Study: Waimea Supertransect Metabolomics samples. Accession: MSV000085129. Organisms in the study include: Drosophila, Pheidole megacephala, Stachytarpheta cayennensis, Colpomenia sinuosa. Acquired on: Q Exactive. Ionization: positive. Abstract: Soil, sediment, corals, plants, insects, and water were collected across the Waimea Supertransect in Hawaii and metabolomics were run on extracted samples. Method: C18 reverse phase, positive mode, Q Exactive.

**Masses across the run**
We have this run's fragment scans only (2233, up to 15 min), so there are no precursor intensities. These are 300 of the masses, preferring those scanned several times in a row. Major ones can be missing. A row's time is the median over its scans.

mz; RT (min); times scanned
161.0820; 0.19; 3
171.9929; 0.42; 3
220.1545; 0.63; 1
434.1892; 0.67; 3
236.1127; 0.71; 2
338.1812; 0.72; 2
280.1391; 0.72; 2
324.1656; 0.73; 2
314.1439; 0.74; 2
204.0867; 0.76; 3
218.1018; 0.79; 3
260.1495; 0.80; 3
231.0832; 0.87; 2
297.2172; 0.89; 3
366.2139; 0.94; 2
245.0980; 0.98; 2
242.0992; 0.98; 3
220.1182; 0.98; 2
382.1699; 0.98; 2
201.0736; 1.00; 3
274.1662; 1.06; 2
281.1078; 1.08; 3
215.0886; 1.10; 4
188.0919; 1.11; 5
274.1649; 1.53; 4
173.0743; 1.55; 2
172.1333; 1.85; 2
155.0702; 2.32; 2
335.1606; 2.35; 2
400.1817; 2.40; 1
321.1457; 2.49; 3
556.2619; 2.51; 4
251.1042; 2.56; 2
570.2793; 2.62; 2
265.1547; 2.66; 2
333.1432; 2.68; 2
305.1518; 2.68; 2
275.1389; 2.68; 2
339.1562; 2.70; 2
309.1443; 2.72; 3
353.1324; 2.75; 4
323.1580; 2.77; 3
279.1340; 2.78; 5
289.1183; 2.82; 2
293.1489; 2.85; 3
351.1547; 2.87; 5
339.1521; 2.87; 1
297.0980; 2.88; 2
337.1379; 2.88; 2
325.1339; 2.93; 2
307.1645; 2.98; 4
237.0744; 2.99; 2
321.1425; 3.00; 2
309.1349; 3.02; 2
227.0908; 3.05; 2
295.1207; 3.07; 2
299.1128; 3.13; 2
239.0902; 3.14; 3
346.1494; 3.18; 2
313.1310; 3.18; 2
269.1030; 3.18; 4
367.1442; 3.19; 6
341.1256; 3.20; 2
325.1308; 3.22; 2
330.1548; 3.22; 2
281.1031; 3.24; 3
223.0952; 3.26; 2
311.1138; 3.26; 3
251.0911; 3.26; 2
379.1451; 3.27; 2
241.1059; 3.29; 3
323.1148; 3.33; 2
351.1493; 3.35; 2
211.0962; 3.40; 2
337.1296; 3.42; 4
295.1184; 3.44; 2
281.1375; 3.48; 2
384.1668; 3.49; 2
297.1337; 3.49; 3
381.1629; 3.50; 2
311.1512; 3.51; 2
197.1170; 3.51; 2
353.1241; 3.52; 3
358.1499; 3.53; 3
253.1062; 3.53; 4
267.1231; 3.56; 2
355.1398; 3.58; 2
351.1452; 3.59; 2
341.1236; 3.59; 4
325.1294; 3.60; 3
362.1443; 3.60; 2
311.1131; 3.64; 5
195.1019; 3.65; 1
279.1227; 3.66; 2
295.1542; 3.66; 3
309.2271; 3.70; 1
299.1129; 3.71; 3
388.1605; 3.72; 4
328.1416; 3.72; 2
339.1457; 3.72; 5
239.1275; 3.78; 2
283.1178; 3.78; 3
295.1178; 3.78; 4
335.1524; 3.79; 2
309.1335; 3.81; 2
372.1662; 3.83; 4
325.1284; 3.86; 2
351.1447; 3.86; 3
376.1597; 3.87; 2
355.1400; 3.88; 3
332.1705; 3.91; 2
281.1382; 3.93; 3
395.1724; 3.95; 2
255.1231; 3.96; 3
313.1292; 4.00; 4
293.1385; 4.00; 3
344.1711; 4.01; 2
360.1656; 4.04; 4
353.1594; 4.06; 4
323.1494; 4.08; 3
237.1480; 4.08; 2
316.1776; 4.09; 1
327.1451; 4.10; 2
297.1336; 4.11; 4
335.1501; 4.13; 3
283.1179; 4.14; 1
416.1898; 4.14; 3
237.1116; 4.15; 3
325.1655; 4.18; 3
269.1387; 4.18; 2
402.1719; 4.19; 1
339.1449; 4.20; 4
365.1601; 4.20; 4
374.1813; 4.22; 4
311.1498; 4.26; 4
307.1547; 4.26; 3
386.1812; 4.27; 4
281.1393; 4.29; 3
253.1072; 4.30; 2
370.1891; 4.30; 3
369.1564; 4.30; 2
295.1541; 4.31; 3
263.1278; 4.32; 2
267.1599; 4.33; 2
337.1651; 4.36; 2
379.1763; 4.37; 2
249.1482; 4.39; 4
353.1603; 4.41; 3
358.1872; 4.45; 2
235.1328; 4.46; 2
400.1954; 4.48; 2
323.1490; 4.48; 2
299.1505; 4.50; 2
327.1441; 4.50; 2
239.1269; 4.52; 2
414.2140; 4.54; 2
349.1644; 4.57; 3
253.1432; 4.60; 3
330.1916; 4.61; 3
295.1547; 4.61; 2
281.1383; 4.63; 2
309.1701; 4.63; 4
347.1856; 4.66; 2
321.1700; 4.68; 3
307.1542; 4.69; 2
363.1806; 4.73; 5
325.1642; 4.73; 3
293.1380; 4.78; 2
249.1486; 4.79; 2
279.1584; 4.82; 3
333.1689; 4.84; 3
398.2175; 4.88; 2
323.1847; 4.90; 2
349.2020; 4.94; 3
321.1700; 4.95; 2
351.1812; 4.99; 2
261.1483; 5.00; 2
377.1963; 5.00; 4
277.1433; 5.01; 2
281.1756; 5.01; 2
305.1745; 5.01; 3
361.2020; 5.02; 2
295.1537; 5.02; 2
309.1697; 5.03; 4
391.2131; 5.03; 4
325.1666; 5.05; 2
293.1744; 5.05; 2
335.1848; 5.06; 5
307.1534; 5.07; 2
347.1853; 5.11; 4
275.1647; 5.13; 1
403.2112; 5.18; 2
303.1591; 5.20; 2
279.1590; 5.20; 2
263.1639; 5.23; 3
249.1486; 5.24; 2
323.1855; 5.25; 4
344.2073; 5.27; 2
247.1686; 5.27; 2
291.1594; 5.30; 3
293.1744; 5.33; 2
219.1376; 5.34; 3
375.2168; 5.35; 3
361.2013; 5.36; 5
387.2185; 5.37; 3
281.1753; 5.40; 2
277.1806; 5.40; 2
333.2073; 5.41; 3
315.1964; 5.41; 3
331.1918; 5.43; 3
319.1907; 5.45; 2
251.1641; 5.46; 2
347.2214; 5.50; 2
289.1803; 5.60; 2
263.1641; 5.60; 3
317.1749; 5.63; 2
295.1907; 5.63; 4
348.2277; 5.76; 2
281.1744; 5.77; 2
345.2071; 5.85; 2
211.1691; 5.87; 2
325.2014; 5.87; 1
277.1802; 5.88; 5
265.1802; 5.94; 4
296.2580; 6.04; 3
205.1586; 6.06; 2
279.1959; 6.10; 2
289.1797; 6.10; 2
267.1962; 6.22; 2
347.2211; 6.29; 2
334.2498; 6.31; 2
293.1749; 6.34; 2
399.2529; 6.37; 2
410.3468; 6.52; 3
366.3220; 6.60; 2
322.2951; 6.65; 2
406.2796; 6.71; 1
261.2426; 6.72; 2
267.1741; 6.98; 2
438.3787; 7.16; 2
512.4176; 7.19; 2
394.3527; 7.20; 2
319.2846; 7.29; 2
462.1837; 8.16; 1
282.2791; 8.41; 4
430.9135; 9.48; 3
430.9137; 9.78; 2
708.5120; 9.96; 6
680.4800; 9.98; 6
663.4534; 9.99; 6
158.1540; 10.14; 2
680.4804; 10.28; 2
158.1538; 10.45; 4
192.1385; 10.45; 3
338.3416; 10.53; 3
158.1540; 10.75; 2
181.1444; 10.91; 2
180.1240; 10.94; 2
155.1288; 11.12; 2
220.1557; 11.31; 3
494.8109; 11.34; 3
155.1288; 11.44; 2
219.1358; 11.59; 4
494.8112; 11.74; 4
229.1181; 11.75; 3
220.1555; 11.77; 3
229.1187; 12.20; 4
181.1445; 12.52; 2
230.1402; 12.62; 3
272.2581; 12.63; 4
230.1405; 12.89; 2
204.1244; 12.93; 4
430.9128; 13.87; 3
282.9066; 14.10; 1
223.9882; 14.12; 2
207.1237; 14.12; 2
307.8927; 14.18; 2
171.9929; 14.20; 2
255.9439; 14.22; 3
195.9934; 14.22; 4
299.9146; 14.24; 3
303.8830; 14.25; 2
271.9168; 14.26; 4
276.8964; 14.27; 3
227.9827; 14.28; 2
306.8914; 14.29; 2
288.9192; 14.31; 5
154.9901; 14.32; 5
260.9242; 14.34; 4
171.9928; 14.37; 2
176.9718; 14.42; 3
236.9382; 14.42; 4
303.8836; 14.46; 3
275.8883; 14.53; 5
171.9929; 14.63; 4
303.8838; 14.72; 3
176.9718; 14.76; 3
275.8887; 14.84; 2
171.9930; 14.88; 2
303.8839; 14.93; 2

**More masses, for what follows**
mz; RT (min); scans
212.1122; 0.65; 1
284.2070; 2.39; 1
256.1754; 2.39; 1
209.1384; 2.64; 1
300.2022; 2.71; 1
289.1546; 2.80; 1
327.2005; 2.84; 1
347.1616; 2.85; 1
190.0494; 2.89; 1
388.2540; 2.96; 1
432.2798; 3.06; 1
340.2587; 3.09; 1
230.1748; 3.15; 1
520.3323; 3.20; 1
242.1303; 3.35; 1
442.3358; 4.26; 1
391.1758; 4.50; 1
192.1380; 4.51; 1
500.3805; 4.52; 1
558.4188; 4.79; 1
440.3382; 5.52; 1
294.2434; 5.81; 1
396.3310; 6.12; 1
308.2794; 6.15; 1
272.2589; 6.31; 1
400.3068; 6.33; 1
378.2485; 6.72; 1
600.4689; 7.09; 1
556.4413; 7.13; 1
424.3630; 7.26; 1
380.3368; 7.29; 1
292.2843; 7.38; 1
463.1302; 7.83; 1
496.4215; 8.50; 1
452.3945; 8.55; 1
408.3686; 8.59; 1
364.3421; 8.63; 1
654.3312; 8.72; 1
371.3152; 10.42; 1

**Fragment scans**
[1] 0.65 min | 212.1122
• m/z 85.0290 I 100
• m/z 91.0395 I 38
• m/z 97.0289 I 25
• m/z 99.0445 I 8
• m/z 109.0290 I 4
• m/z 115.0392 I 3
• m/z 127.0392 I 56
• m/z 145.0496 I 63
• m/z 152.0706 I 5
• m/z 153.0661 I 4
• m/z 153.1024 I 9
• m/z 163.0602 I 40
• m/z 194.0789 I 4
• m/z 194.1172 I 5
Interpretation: [M+NH4]+ of C7H14O6; a weak lead is Methyl beta-galactoside, COC1OC(CO)C(O)C(O)C1O or something close to it.

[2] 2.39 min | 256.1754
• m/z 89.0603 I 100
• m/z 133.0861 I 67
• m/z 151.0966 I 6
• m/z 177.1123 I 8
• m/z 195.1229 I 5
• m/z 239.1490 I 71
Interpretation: C10H22O6, seen as [M+NH4]+; assigned to pentaethylene glycol, OCCOCCOCCOCCOCCO.
Candidates for C10H22O6 [M+NH4]+, with the chance of each: pentaethylene glycol, OCCOCCOCCOCCOCCO: 0.91 | not listed: 0.09

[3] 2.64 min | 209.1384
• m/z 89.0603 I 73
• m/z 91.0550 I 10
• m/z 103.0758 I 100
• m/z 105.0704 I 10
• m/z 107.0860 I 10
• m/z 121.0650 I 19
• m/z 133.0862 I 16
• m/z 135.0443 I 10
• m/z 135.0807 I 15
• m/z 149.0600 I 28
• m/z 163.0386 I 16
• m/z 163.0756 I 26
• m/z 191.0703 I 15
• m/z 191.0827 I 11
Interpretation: [M+H]+ of C9H20O5; a weak lead is COCCOCCOCCOCCO or something close to it.
Candidates for C9H20O5 [M+H]+, with the chance of each: COCCOCCOCCOCCO: 0.42 | not listed: 0.58

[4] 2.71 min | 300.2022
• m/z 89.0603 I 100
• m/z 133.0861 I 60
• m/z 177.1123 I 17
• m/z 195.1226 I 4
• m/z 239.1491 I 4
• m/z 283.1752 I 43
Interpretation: C12H26O7, seen as [M+NH4]+; assigned to Hexaethylene glycol, OCCOCCOCCOCCOCCOCCO.
Candidates for C12H26O7 [M+NH4]+, with the chance of each: Hexaethylene glycol, OCCOCCOCCOCCOCCOCCO: 0.95 | not listed: 0.05

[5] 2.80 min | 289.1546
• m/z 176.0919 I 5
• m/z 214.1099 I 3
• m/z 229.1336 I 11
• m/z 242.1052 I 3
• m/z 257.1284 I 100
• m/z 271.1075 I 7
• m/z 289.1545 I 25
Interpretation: Mass differences fit CH4O to 257.1284, C2H4O2 to 229.1336. [M+H]+ of C16H20N2O3; best candidate, uncertain: COC(=O)c1ccc(C)cc1C1=NC(C)(C(C)C)C(=O)N1.
Candidates for C16H20N2O3 [M+H]+, with the chance of each: COC(=O)c1ccc(C)cc1C1=NC(C)(C(C)C)C(=O)N1: 0.62 | Imazamethabenz methyl (meta), COC(=O)c1cc(C)ccc1C1=NC(C)(C(C)C)C(=O)N1: 0.16 | Rollipyrrole, C=CC1=C(C)C(=O)NC1(C=C1NC(=O)C(CC)=C1C)OC: 0.06 | CCC1=C(C)C(=O)NC1=Cc1[nH]c(C)c(C(=O)OC)c1C: 0.04 | not listed: 0.12

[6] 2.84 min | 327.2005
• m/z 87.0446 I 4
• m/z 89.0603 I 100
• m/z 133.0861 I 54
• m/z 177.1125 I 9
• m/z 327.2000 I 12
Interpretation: [M+H]+ of C14H30O8; a weak lead is heptaethylene glycol, OCCOCCOCCOCCOCCOCCOCCO or something close to it.
Candidates for C14H30O8 [M+H]+, with the chance of each: heptaethylene glycol, OCCOCCOCCOCCOCCOCCOCCO: 0.14 | not listed: 0.86

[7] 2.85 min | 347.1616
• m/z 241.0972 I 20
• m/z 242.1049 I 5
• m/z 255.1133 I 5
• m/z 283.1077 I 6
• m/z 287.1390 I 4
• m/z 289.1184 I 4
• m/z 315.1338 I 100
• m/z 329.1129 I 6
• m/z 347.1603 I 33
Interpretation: [M+H]+ of C18H22N2O5; a weak lead is COc1cc(-c2nc3c(n2O)C(=O)CC(C)(C)C3)cc(OC)c1OC or something close to it.

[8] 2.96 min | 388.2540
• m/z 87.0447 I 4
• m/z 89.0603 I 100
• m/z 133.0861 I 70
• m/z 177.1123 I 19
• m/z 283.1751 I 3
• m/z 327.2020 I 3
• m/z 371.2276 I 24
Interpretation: C16H34O9, seen as [M+NH4]+; assigned to Octaethylene glycol, OCCOCCOCCOCCOCCOCCOCCOCCO. Class: Organooxygen compounds.
Candidates for C16H34O9 [M+NH4]+, with the chance of each: Octaethylene glycol, OCCOCCOCCOCCOCCOCCOCCOCCO: 0.91 | not listed: 0.09

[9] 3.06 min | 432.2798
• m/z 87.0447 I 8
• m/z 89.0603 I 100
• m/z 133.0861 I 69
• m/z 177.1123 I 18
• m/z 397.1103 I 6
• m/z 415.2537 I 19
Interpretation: Mass differences fit NH3 to 415.2537. [M+NH4]+ of C18H38O10, probably Nonaethylene glycol, OCCOCCOCCOCCOCCOCCOCCOCCOCCO. Class: Organooxygen compounds.
Candidates for C18H38O10 [M+NH4]+, with the chance of each: Nonaethylene glycol, OCCOCCOCCOCCOCCOCCOCCOCCOCCO: 0.86 | not listed: 0.14

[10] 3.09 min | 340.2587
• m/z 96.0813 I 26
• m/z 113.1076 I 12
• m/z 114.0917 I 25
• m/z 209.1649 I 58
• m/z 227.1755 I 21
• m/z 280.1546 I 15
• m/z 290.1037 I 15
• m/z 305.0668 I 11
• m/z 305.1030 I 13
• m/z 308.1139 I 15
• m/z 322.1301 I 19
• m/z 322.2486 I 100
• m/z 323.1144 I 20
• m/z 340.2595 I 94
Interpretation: Mass differences fit H2O to 322.2486. [M+H]+ of C18H33N3O3; best candidate, uncertain: O=C1CCCCCNC(=O)CCCCCNC(=O)CCCCCN1.
Candidates, with the chance of each: O=C1CCCCCNC(=O)CCCCCNC(=O)CCCCCN1 as [M+H]+: 0.63 | 6-[6-(6-aminohexanoylamino)hexanoylamino]hexanoic acid, NCCCCCC(=O)NCCCCCC(=O)NCCCCCC(=O)O as [M+H-H2O]+: 0.03 | not listed: 0.34

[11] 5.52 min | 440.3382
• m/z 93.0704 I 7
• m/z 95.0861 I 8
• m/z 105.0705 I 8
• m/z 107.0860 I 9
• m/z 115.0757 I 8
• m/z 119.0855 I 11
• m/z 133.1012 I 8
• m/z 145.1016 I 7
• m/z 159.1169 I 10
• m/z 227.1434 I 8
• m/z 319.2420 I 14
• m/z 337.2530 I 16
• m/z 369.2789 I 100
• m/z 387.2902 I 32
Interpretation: Cholic Acid, Methyl Ester, COC(=O)CCC(C)C1CCC2C3C(O)CC4CC(O)CCC4(C)C3CC(O)C12C or a close isomer (C25H42O5, [M+NH4]+).
Candidates for C25H42O5 [M+NH4]+, with the chance of each: Cholic Acid, Methyl Ester, COC(=O)CCC(C)C1CCC2C3C(O)CC4CC(O)CCC4(C)C3CC(O)C12C: 0.27 | CC(CC(C)C1CCC2C3C(O)CC4CC(O)CCC4(C)C3CC(O)C12C)C(=O)O: 0.06 | COC(=O)CCC(C)C1CC(O)C2C3C(O)CC4CC(O)CCC4(C)C3CCC12C: 0.03 | not listed: 0.64

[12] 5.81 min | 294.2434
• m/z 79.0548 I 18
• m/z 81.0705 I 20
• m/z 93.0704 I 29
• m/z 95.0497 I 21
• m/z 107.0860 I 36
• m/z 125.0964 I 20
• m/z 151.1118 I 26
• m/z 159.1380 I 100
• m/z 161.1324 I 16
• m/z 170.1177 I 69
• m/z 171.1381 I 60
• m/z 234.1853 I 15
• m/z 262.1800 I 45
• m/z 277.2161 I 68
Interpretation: A weak lead: FA 18:3;O amide, C18H31NO2, [M+H]+.

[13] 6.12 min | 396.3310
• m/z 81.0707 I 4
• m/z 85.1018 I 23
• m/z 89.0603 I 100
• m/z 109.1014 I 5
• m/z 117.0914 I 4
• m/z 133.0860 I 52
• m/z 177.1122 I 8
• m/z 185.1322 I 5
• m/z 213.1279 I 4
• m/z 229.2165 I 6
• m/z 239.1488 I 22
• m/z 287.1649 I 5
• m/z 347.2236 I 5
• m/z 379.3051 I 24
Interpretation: Mass differences fit NH3 to 379.3051. [M+NH4]+ of C20H42O6; a weak lead is 2-[2-[2-[2-(2-decoxyethoxy)ethoxy]ethoxy]ethoxy]ethanol, CCCCCCCCCCOCCOCCOCCOCCOCCO or something close to it. Class: Organooxygen compounds.

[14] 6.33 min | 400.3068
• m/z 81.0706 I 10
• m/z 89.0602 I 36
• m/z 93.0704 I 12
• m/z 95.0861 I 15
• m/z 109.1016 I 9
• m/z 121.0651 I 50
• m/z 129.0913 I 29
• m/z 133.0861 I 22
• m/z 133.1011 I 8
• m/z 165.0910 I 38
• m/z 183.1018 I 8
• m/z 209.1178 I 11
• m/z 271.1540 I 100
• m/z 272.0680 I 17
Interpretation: [M+NH4]+ of C22H38O5; best candidate, uncertain: Triton X-45(n=4), CC(C)(C)CC(C)(C)c1ccc(OCCOCCOCCOCCO)cc1. This scan alone may not settle the call.
Candidates for C22H38O5 [M+NH4]+, with the chance of each: Triton X-45(n=4), CC(C)(C)CC(C)(C)c1ccc(OCCOCCOCCOCCO)cc1: 0.62 | not listed: 0.38

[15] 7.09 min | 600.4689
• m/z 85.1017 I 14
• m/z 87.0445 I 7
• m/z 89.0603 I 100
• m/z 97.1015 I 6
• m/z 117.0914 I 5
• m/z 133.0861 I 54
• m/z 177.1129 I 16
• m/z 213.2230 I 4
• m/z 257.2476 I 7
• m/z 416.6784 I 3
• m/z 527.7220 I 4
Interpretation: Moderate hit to Polidocanol, CCCCCCCCCCCCOCCOCCOCCOCCOCCOCCOCCOCCOCCO; C30H62O10 as [M+NH4]+. The formula is firmer than the structure. Chain isomers are possible.

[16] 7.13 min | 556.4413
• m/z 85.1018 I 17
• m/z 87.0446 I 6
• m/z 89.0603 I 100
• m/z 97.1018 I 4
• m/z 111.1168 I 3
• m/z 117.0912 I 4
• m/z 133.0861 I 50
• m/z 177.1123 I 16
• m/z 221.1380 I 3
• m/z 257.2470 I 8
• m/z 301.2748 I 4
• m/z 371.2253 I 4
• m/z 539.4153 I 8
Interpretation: [M+NH4]+ of C28H58O9; a weak lead is Octaethylene glycol monododecyl ether, CCCCCCCCCCCCOCCOCCOCCOCCOCCOCCOCCOCCO or something close to it.

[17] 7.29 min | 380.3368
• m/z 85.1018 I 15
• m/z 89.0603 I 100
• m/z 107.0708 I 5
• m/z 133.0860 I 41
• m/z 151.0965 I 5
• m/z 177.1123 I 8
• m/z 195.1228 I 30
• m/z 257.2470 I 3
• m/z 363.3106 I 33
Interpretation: Mass differences fit NH3 to 363.3106. Likely 3,6,9,12-Tetraoxatetracosan-1-ol, CCCCCCCCCCCCOCCOCCOCCOCCO or a close isomer (C20H42O5, [M+NH4]+). Class: Organooxygen compounds.

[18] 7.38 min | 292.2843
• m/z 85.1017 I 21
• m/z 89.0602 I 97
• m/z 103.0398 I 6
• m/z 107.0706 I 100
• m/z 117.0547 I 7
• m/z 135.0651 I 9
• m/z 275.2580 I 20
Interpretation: Mass differences fit NH3 to 275.2580. [M+NH4]+ of C16H34O3; a weak lead is 2-(2-dodecoxyethoxy)ethanol, CCCCCCCCCCCCOCCOCCO or something close to it.

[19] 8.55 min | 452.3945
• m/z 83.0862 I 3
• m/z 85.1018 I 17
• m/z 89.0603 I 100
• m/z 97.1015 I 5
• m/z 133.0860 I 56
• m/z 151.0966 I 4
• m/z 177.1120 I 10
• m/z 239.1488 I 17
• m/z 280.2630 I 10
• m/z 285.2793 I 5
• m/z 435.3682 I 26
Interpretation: Mass differences fit NH3 to 435.3682. [M+NH4]+ of C24H50O6; a weak lead is CCCCCCCCCCCCCCOCCOCCOCCOCCOCCO or something close to it.

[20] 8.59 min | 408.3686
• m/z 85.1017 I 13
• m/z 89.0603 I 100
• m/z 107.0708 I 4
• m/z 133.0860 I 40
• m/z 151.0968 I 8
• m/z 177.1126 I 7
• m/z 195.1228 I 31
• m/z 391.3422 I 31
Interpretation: Mass differences fit NH3 to 391.3422. [M+NH4]+ of C22H46O5; a weak lead is 2-[2-[2-(2-tetradecoxyethoxy)ethoxy]ethoxy]ethanol, CCCCCCCCCCCCCCOCCOCCOCCOCCO or something close to it. Class: Organooxygen compounds.

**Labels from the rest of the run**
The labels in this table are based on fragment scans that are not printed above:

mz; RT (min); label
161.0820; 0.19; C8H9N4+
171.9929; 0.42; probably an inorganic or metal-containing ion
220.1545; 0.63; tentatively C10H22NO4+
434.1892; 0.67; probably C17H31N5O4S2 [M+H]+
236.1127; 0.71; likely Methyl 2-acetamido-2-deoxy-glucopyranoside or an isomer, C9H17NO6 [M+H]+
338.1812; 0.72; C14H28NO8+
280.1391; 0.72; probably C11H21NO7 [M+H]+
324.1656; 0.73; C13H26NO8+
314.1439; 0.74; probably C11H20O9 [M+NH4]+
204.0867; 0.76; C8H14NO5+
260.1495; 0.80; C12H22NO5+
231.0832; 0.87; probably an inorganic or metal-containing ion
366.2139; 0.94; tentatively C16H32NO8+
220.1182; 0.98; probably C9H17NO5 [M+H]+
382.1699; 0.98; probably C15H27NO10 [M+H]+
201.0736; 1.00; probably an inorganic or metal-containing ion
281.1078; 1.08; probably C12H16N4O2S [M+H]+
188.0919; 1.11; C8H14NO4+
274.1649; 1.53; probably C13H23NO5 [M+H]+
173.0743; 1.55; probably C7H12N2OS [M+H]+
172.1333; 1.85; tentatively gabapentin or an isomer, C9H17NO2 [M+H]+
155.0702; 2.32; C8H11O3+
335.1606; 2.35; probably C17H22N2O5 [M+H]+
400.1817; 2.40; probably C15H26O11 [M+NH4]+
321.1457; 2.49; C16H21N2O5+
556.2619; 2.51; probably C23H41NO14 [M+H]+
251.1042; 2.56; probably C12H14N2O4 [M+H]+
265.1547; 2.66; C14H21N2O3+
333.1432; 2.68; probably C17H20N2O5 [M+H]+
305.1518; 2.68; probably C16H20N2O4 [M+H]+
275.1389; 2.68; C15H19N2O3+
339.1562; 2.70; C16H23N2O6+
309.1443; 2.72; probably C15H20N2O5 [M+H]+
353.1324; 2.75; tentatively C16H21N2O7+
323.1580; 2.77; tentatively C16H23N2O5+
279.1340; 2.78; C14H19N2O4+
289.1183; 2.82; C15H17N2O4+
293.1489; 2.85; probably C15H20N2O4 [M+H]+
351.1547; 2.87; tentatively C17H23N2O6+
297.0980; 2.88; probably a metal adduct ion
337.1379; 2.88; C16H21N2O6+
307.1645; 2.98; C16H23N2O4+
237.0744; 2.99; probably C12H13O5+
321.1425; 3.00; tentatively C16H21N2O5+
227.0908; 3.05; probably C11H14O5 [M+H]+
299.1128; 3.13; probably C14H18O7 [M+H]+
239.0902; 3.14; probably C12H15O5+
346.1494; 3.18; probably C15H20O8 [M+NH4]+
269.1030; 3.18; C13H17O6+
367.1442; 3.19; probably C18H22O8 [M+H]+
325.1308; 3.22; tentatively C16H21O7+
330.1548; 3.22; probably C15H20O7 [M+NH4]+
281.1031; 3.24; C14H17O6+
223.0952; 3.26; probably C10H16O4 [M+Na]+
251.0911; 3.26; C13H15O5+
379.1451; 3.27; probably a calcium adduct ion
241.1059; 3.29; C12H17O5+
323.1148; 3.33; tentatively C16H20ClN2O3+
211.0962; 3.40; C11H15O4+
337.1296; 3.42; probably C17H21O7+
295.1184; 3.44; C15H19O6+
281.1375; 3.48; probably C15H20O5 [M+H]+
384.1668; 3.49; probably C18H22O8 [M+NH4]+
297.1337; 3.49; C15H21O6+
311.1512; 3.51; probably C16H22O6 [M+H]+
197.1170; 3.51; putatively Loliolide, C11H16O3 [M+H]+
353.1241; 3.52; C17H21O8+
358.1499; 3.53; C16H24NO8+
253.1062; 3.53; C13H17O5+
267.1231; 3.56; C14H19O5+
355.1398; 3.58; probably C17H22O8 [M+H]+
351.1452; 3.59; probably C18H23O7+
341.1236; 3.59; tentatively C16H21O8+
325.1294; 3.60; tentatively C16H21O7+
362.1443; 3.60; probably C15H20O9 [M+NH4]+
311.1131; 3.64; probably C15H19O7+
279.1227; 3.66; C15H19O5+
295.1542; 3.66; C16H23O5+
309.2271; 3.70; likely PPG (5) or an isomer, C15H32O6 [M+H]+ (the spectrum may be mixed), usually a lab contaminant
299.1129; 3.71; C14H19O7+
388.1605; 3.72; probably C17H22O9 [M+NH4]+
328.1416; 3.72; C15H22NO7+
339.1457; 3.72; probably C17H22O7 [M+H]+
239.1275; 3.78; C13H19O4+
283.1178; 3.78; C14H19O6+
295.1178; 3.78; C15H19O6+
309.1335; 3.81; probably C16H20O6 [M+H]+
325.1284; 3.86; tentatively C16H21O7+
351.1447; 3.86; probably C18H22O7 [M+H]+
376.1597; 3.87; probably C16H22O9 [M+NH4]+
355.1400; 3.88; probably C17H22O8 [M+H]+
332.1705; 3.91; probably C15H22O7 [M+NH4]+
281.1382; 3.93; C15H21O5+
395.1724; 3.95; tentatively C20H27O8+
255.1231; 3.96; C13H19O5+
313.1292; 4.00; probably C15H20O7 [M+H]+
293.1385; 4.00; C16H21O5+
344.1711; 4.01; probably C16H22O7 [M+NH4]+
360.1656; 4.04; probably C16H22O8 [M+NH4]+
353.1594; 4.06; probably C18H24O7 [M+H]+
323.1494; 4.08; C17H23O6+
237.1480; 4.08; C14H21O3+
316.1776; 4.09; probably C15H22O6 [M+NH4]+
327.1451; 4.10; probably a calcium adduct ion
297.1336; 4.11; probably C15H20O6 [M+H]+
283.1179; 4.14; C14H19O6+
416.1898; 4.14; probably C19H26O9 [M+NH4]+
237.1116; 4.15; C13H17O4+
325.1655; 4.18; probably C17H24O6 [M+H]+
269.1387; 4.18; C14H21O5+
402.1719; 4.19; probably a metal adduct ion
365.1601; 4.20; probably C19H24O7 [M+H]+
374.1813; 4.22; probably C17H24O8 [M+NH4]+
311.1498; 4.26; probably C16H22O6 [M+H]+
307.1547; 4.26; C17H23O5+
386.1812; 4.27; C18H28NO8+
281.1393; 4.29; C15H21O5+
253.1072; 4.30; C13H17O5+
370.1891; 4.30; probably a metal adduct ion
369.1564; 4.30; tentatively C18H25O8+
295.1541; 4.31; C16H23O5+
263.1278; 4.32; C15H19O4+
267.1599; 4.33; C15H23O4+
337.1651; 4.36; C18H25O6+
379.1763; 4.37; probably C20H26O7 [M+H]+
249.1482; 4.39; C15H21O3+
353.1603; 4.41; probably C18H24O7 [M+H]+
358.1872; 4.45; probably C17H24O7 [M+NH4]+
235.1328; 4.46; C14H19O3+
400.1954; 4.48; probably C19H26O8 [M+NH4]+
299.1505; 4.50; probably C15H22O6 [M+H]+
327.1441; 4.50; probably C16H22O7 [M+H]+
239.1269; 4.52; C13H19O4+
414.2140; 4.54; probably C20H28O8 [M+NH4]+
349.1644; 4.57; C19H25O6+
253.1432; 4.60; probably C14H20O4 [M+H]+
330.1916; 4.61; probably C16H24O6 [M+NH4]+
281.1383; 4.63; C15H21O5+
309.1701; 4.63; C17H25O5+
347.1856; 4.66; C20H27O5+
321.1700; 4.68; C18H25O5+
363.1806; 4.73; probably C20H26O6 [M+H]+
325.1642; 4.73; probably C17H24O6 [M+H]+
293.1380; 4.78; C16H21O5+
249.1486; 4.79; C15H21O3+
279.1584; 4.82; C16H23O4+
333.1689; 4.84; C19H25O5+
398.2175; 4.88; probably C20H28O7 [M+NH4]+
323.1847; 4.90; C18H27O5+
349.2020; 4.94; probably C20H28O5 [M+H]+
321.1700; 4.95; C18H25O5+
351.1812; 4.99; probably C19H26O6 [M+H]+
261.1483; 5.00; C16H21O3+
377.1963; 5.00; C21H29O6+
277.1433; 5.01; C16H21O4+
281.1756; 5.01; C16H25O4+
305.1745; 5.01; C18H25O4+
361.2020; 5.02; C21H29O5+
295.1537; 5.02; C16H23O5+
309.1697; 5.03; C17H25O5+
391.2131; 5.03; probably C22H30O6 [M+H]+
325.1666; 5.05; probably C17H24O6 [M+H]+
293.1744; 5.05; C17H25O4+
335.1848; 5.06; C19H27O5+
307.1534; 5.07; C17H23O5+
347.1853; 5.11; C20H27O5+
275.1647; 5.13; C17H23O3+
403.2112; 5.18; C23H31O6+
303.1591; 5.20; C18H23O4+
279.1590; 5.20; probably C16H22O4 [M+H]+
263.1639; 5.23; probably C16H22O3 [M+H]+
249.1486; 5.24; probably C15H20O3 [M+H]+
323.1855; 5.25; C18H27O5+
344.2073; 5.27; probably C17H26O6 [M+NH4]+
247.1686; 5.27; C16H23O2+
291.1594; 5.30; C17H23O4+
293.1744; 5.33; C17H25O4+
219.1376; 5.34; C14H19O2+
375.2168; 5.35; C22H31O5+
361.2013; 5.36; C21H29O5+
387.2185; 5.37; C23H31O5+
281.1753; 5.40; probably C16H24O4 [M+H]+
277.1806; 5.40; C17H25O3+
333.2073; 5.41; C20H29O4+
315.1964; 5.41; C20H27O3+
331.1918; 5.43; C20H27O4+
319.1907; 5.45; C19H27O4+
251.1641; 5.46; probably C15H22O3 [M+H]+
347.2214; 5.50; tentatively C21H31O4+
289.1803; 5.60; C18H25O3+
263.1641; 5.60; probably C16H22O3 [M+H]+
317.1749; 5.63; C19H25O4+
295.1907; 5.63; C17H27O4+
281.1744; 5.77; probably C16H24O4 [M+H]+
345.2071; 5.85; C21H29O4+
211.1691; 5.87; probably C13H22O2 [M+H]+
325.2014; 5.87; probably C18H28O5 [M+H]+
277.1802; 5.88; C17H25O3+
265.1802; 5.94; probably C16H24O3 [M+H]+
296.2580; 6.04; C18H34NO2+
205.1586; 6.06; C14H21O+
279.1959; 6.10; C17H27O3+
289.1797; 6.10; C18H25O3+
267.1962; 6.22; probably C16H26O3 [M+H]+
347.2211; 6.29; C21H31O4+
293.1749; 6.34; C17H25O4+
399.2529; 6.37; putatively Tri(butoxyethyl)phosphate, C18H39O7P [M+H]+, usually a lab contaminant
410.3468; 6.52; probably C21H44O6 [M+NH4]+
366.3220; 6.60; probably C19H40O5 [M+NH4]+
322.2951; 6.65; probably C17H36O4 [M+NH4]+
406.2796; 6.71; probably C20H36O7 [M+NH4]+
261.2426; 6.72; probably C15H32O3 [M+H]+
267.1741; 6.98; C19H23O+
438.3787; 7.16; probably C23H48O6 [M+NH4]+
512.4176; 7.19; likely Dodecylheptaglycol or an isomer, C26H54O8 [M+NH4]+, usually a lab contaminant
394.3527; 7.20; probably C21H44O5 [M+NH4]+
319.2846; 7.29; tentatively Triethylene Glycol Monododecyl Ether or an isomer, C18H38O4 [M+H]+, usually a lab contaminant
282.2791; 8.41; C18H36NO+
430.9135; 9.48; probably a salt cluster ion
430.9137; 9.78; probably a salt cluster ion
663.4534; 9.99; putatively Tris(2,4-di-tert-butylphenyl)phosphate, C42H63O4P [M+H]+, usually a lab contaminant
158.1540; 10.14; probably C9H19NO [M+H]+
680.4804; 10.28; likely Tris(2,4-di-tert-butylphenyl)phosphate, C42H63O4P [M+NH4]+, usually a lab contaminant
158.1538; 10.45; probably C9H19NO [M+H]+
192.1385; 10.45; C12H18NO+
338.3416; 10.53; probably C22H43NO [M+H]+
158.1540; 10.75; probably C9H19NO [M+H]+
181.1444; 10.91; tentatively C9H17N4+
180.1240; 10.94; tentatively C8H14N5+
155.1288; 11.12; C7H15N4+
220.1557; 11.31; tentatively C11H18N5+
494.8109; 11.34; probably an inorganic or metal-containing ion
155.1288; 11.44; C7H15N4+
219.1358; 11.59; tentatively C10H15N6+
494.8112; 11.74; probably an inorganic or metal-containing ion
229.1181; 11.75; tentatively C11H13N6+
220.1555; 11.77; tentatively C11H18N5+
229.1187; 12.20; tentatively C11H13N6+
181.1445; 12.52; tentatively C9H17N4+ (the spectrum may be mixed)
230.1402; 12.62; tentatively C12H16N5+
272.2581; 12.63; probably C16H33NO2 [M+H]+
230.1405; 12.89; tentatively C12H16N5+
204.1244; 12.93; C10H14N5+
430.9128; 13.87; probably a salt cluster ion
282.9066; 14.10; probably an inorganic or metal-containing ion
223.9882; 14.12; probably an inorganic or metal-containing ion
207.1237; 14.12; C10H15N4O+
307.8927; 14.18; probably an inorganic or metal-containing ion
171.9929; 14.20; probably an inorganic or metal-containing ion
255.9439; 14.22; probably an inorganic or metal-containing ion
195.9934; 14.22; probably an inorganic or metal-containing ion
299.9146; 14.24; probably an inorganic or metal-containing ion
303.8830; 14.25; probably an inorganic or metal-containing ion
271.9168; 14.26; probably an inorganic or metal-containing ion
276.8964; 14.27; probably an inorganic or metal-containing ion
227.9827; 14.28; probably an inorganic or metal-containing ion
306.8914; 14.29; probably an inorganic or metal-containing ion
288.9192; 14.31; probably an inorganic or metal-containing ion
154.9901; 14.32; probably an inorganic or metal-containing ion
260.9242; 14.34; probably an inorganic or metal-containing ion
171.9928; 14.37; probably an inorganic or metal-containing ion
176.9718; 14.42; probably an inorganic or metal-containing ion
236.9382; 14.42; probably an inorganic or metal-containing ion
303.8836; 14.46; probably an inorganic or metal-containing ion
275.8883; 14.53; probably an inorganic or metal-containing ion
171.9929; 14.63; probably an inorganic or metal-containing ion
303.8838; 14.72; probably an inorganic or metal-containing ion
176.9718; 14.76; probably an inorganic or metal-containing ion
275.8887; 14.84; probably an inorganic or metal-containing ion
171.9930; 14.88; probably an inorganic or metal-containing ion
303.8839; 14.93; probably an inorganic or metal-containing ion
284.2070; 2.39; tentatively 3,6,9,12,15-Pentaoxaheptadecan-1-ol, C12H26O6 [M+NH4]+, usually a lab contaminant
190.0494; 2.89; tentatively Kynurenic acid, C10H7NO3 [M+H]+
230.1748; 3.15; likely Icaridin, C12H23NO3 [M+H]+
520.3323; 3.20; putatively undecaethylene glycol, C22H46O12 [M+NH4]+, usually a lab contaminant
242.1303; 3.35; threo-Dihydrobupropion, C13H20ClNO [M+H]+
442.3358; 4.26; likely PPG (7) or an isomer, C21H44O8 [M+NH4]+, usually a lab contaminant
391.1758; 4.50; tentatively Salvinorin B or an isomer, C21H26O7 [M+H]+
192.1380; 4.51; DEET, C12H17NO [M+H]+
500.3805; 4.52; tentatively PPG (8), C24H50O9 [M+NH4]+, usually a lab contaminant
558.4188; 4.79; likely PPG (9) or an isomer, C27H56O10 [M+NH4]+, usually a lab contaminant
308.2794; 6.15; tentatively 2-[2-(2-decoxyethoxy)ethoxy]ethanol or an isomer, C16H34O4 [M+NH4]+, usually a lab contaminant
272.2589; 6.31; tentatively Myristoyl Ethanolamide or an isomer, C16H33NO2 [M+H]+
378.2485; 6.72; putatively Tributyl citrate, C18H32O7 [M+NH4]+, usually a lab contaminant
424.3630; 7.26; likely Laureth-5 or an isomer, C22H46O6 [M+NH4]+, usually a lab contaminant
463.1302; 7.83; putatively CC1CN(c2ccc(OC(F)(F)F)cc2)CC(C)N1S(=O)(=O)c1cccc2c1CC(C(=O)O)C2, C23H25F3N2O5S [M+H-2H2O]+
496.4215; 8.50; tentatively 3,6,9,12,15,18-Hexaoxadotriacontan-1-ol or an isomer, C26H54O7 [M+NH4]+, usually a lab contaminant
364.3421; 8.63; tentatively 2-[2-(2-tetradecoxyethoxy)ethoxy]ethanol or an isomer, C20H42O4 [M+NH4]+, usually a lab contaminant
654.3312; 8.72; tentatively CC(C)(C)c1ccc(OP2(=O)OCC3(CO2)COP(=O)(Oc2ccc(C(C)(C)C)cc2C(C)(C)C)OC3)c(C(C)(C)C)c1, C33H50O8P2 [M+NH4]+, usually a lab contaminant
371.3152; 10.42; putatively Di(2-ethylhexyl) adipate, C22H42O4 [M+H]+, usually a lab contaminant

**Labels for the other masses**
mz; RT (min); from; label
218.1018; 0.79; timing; probably [M+H-H2O]+ of the molecule that gives 236.1127 (likely Methyl 2-acetamido-2-deoxy-glucopyranoside or an isomer)
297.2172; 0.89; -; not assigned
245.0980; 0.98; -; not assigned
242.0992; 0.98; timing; probably [M+Na]+ of the molecule that gives 220.1182 (C9H17NO5)
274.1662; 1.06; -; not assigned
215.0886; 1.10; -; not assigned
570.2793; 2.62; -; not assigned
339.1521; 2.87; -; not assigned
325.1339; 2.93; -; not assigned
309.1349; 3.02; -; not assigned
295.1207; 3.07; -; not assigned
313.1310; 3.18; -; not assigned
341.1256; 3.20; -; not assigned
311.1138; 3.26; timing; probably [M+H-H2O]+ of the molecule that gives 346.1494 (C15H20O8)
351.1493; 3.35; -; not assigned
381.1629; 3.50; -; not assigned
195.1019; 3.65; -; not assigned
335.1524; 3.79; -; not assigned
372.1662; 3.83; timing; probably [M+NH4]+ of the molecule that gives 355.1400 (C17H22O8)
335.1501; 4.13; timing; probably [M+H-H2O]+ of the molecule that gives 353.1594 (C18H24O7)
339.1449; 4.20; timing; probably [M+H-H2O]+ of the molecule that gives 374.1813 (C17H24O8)
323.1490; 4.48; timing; probably [M+H-H2O]+ of the molecule that gives 358.1872 (C17H24O7)
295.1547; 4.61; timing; probably [M+H-H2O]+ of the molecule that gives 330.1916 (C16H24O6)
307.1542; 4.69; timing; probably [M+H-H2O]+ of the molecule that gives 325.1642 (C17H24O6)
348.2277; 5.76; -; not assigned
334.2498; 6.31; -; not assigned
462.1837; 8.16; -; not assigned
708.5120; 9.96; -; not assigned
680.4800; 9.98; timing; probably [M+NH4]+ of the molecule that gives 663.4534 (putatively Tris(2,4-di-tert-butylphenyl)phosphate), usually a lab contaminant
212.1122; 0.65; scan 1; tentatively Methyl beta-galactoside or an isomer, C7H14O6 [M+NH4]+
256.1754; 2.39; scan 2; pentaethylene glycol, C10H22O6 [M+NH4]+, usually a lab contaminant
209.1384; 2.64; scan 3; tentatively COCCOCCOCCOCCO or an isomer, C9H20O5 [M+H]+, usually a lab contaminant
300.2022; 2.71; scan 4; Hexaethylene glycol, C12H26O7 [M+NH4]+, usually a lab contaminant
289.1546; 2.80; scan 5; tentatively COC(=O)c1ccc(C)cc1C1=NC(C)(C(C)C)C(=O)N1, C16H20N2O3 [M+H]+
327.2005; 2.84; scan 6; tentatively heptaethylene glycol or an isomer, C14H30O8 [M+H]+, usually a lab contaminant
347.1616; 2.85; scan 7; tentatively COc1cc(-c2nc3c(n2O)C(=O)CC(C)(C)C3)cc(OC)c1OC or an isomer, C18H22N2O5 [M+H]+
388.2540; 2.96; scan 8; Octaethylene glycol, C16H34O9 [M+NH4]+, usually a lab contaminant
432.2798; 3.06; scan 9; likely Nonaethylene glycol, C18H38O10 [M+NH4]+, usually a lab contaminant
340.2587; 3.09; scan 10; tentatively O=C1CCCCCNC(=O)CCCCCNC(=O)CCCCCN1, C18H33N3O3 [M+H]+, usually a lab contaminant
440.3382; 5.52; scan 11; Cholic Acid, Methyl Ester or an isomer, C25H42O5 [M+NH4]+
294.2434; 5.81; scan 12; tentatively FA 18:3;O amide, C18H31NO2 [M+H]+
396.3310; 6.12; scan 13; tentatively 2-[2-[2-[2-(2-decoxyethoxy)ethoxy]ethoxy]ethoxy]ethanol or an isomer, C20H42O6 [M+NH4]+, usually a lab contaminant
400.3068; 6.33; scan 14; tentatively Triton X-45(n=4), C22H38O5 [M+NH4]+, usually a lab contaminant
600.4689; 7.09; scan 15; tentatively Polidocanol or an isomer, C30H62O10 [M+NH4]+, usually a lab contaminant
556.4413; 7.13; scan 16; tentatively Octaethylene glycol monododecyl ether or an isomer, C28H58O9 [M+NH4]+, usually a lab contaminant
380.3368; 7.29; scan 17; likely 3,6,9,12-Tetraoxatetracosan-1-ol or an isomer, C20H42O5 [M+NH4]+, usually a lab contaminant
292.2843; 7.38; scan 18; tentatively 2-(2-dodecoxyethoxy)ethanol or an isomer, C16H34O3 [M+NH4]+, usually a lab contaminant
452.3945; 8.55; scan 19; tentatively CCCCCCCCCCCCCCOCCOCCOCCOCCOCCO or an isomer, C24H50O6 [M+NH4]+, usually a lab contaminant
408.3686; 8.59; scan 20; tentatively 2-[2-[2-(2-tetradecoxyethoxy)ethoxy]ethoxy]ethanol or an isomer, C22H46O5 [M+NH4]+, usually a lab contaminant

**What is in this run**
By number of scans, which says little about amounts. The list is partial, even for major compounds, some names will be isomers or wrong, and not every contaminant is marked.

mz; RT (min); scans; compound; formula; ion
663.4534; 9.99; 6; putatively Tris(2,4-di-tert-butylphenyl)phosphate, usually a lab contaminant; C42H63O4P; [M+H]+
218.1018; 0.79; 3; likely Methyl 2-acetamido-2-deoxy-glucopyranoside or an isomer; C9H17NO6; probably [M+H-H2O]+
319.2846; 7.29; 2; tentatively Triethylene Glycol Monododecyl Ether or an isomer, usually a lab contaminant; C18H38O4; [M+H]+
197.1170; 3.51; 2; putatively Loliolide; C11H16O3; [M+H]+
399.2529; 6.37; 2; putatively Tri(butoxyethyl)phosphate, usually a lab contaminant; C18H39O7P; [M+H]+
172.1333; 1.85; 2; tentatively gabapentin or an isomer; C9H17NO2; [M+H]+
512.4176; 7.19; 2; likely Dodecylheptaglycol or an isomer, usually a lab contaminant; C26H54O8; [M+NH4]+
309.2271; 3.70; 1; likely PPG (5) or an isomer (the spectrum may be mixed), usually a lab contaminant; C15H32O6; [M+H]+
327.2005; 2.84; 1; tentatively heptaethylene glycol or an isomer, usually a lab contaminant; C14H30O8; [M+H]+
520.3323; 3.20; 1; putatively undecaethylene glycol, usually a lab contaminant; C22H46O12; [M+NH4]+
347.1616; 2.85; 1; tentatively COc1cc(-c2nc3c(n2O)C(=O)CC(C)(C)C3)cc(OC)c1OC or an isomer; C18H22N2O5; [M+H]+
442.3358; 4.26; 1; likely PPG (7) or an isomer, usually a lab contaminant; C21H44O8; [M+NH4]+
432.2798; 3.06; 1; likely Nonaethylene glycol, usually a lab contaminant; C18H38O10; [M+NH4]+
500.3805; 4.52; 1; tentatively PPG (8), usually a lab contaminant; C24H50O9; [M+NH4]+
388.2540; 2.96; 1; Octaethylene glycol, usually a lab contaminant; C16H34O9; [M+NH4]+
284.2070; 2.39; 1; tentatively 3,6,9,12,15-Pentaoxaheptadecan-1-ol, usually a lab contaminant; C12H26O6; [M+NH4]+
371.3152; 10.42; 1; putatively Di(2-ethylhexyl) adipate, usually a lab contaminant; C22H42O4; [M+H]+
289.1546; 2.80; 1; tentatively COC(=O)c1ccc(C)cc1C1=NC(C)(C(C)C)C(=O)N1; C16H20N2O3; [M+H]+
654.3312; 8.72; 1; tentatively CC(C)(C)c1ccc(OP2(=O)OCC3(CO2)COP(=O)(Oc2ccc(C(C)(C)C)cc2C(C)(C)C)OC3)c(C(C)(C)C)c1, usually a lab contaminant; C33H50O8P2; [M+NH4]+
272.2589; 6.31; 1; tentatively Myristoyl Ethanolamide or an isomer; C16H33NO2; [M+H]+
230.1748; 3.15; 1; likely Icaridin; C12H23NO3; [M+H]+
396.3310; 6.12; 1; tentatively 2-[2-[2-[2-(2-decoxyethoxy)ethoxy]ethoxy]ethoxy]ethanol or an isomer, usually a lab contaminant; C20H42O6; [M+NH4]+
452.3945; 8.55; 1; tentatively CCCCCCCCCCCCCCOCCOCCOCCOCCOCCO or an isomer, usually a lab contaminant; C24H50O6; [M+NH4]+
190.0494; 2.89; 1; tentatively Kynurenic acid; C10H7NO3; [M+H]+
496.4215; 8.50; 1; tentatively 3,6,9,12,15,18-Hexaoxadotriacontan-1-ol or an isomer, usually a lab contaminant; C26H54O7; [M+NH4]+
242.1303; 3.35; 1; threo-Dihydrobupropion; C13H20ClNO; [M+H]+
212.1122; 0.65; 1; tentatively Methyl beta-galactoside or an isomer; C7H14O6; [M+NH4]+
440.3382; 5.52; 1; Cholic Acid, Methyl Ester or an isomer; C25H42O5; [M+NH4]+
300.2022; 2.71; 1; Hexaethylene glycol, usually a lab contaminant; C12H26O7; [M+NH4]+
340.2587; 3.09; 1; tentatively O=C1CCCCCNC(=O)CCCCCNC(=O)CCCCCN1, usually a lab contaminant; C18H33N3O3; [M+H]+
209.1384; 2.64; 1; tentatively COCCOCCOCCOCCO or an isomer, usually a lab contaminant; C9H20O5; [M+H]+
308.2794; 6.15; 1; tentatively 2-[2-(2-decoxyethoxy)ethoxy]ethanol or an isomer, usually a lab contaminant; C16H34O4; [M+NH4]+
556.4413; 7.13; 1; tentatively Octaethylene glycol monododecyl ether or an isomer, usually a lab contaminant; C28H58O9; [M+NH4]+
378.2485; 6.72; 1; putatively Tributyl citrate, usually a lab contaminant; C18H32O7; [M+NH4]+
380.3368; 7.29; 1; likely 3,6,9,12-Tetraoxatetracosan-1-ol or an isomer, usually a lab contaminant; C20H42O5; [M+NH4]+
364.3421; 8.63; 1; tentatively 2-[2-(2-tetradecoxyethoxy)ethoxy]ethanol or an isomer, usually a lab contaminant; C20H42O4; [M+NH4]+
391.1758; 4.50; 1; tentatively Salvinorin B or an isomer; C21H26O7; [M+H]+
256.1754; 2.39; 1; pentaethylene glycol, usually a lab contaminant; C10H22O6; [M+NH4]+
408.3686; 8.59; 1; tentatively 2-[2-[2-(2-tetradecoxyethoxy)ethoxy]ethoxy]ethanol or an isomer, usually a lab contaminant; C22H46O5; [M+NH4]+
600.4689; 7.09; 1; tentatively Polidocanol or an isomer, usually a lab contaminant; C30H62O10; [M+NH4]+
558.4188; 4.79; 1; likely PPG (9) or an isomer, usually a lab contaminant; C27H56O10; [M+NH4]+
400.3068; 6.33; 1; tentatively Triton X-45(n=4), usually a lab contaminant; C22H38O5; [M+NH4]+
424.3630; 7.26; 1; likely Laureth-5 or an isomer, usually a lab contaminant; C22H46O6; [M+NH4]+
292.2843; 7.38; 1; tentatively 2-(2-dodecoxyethoxy)ethanol or an isomer, usually a lab contaminant; C16H34O3; [M+NH4]+
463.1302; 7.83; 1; putatively CC1CN(c2ccc(OC(F)(F)F)cc2)CC(C)N1S(=O)(=O)c1cccc2c1CC(C(=O)O)C2; C23H25F3N2O5S; [M+H-2H2O]+
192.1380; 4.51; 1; DEET; C12H17NO; [M+H]+
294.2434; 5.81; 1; tentatively FA 18:3;O amide; C18H31NO2; [M+H]+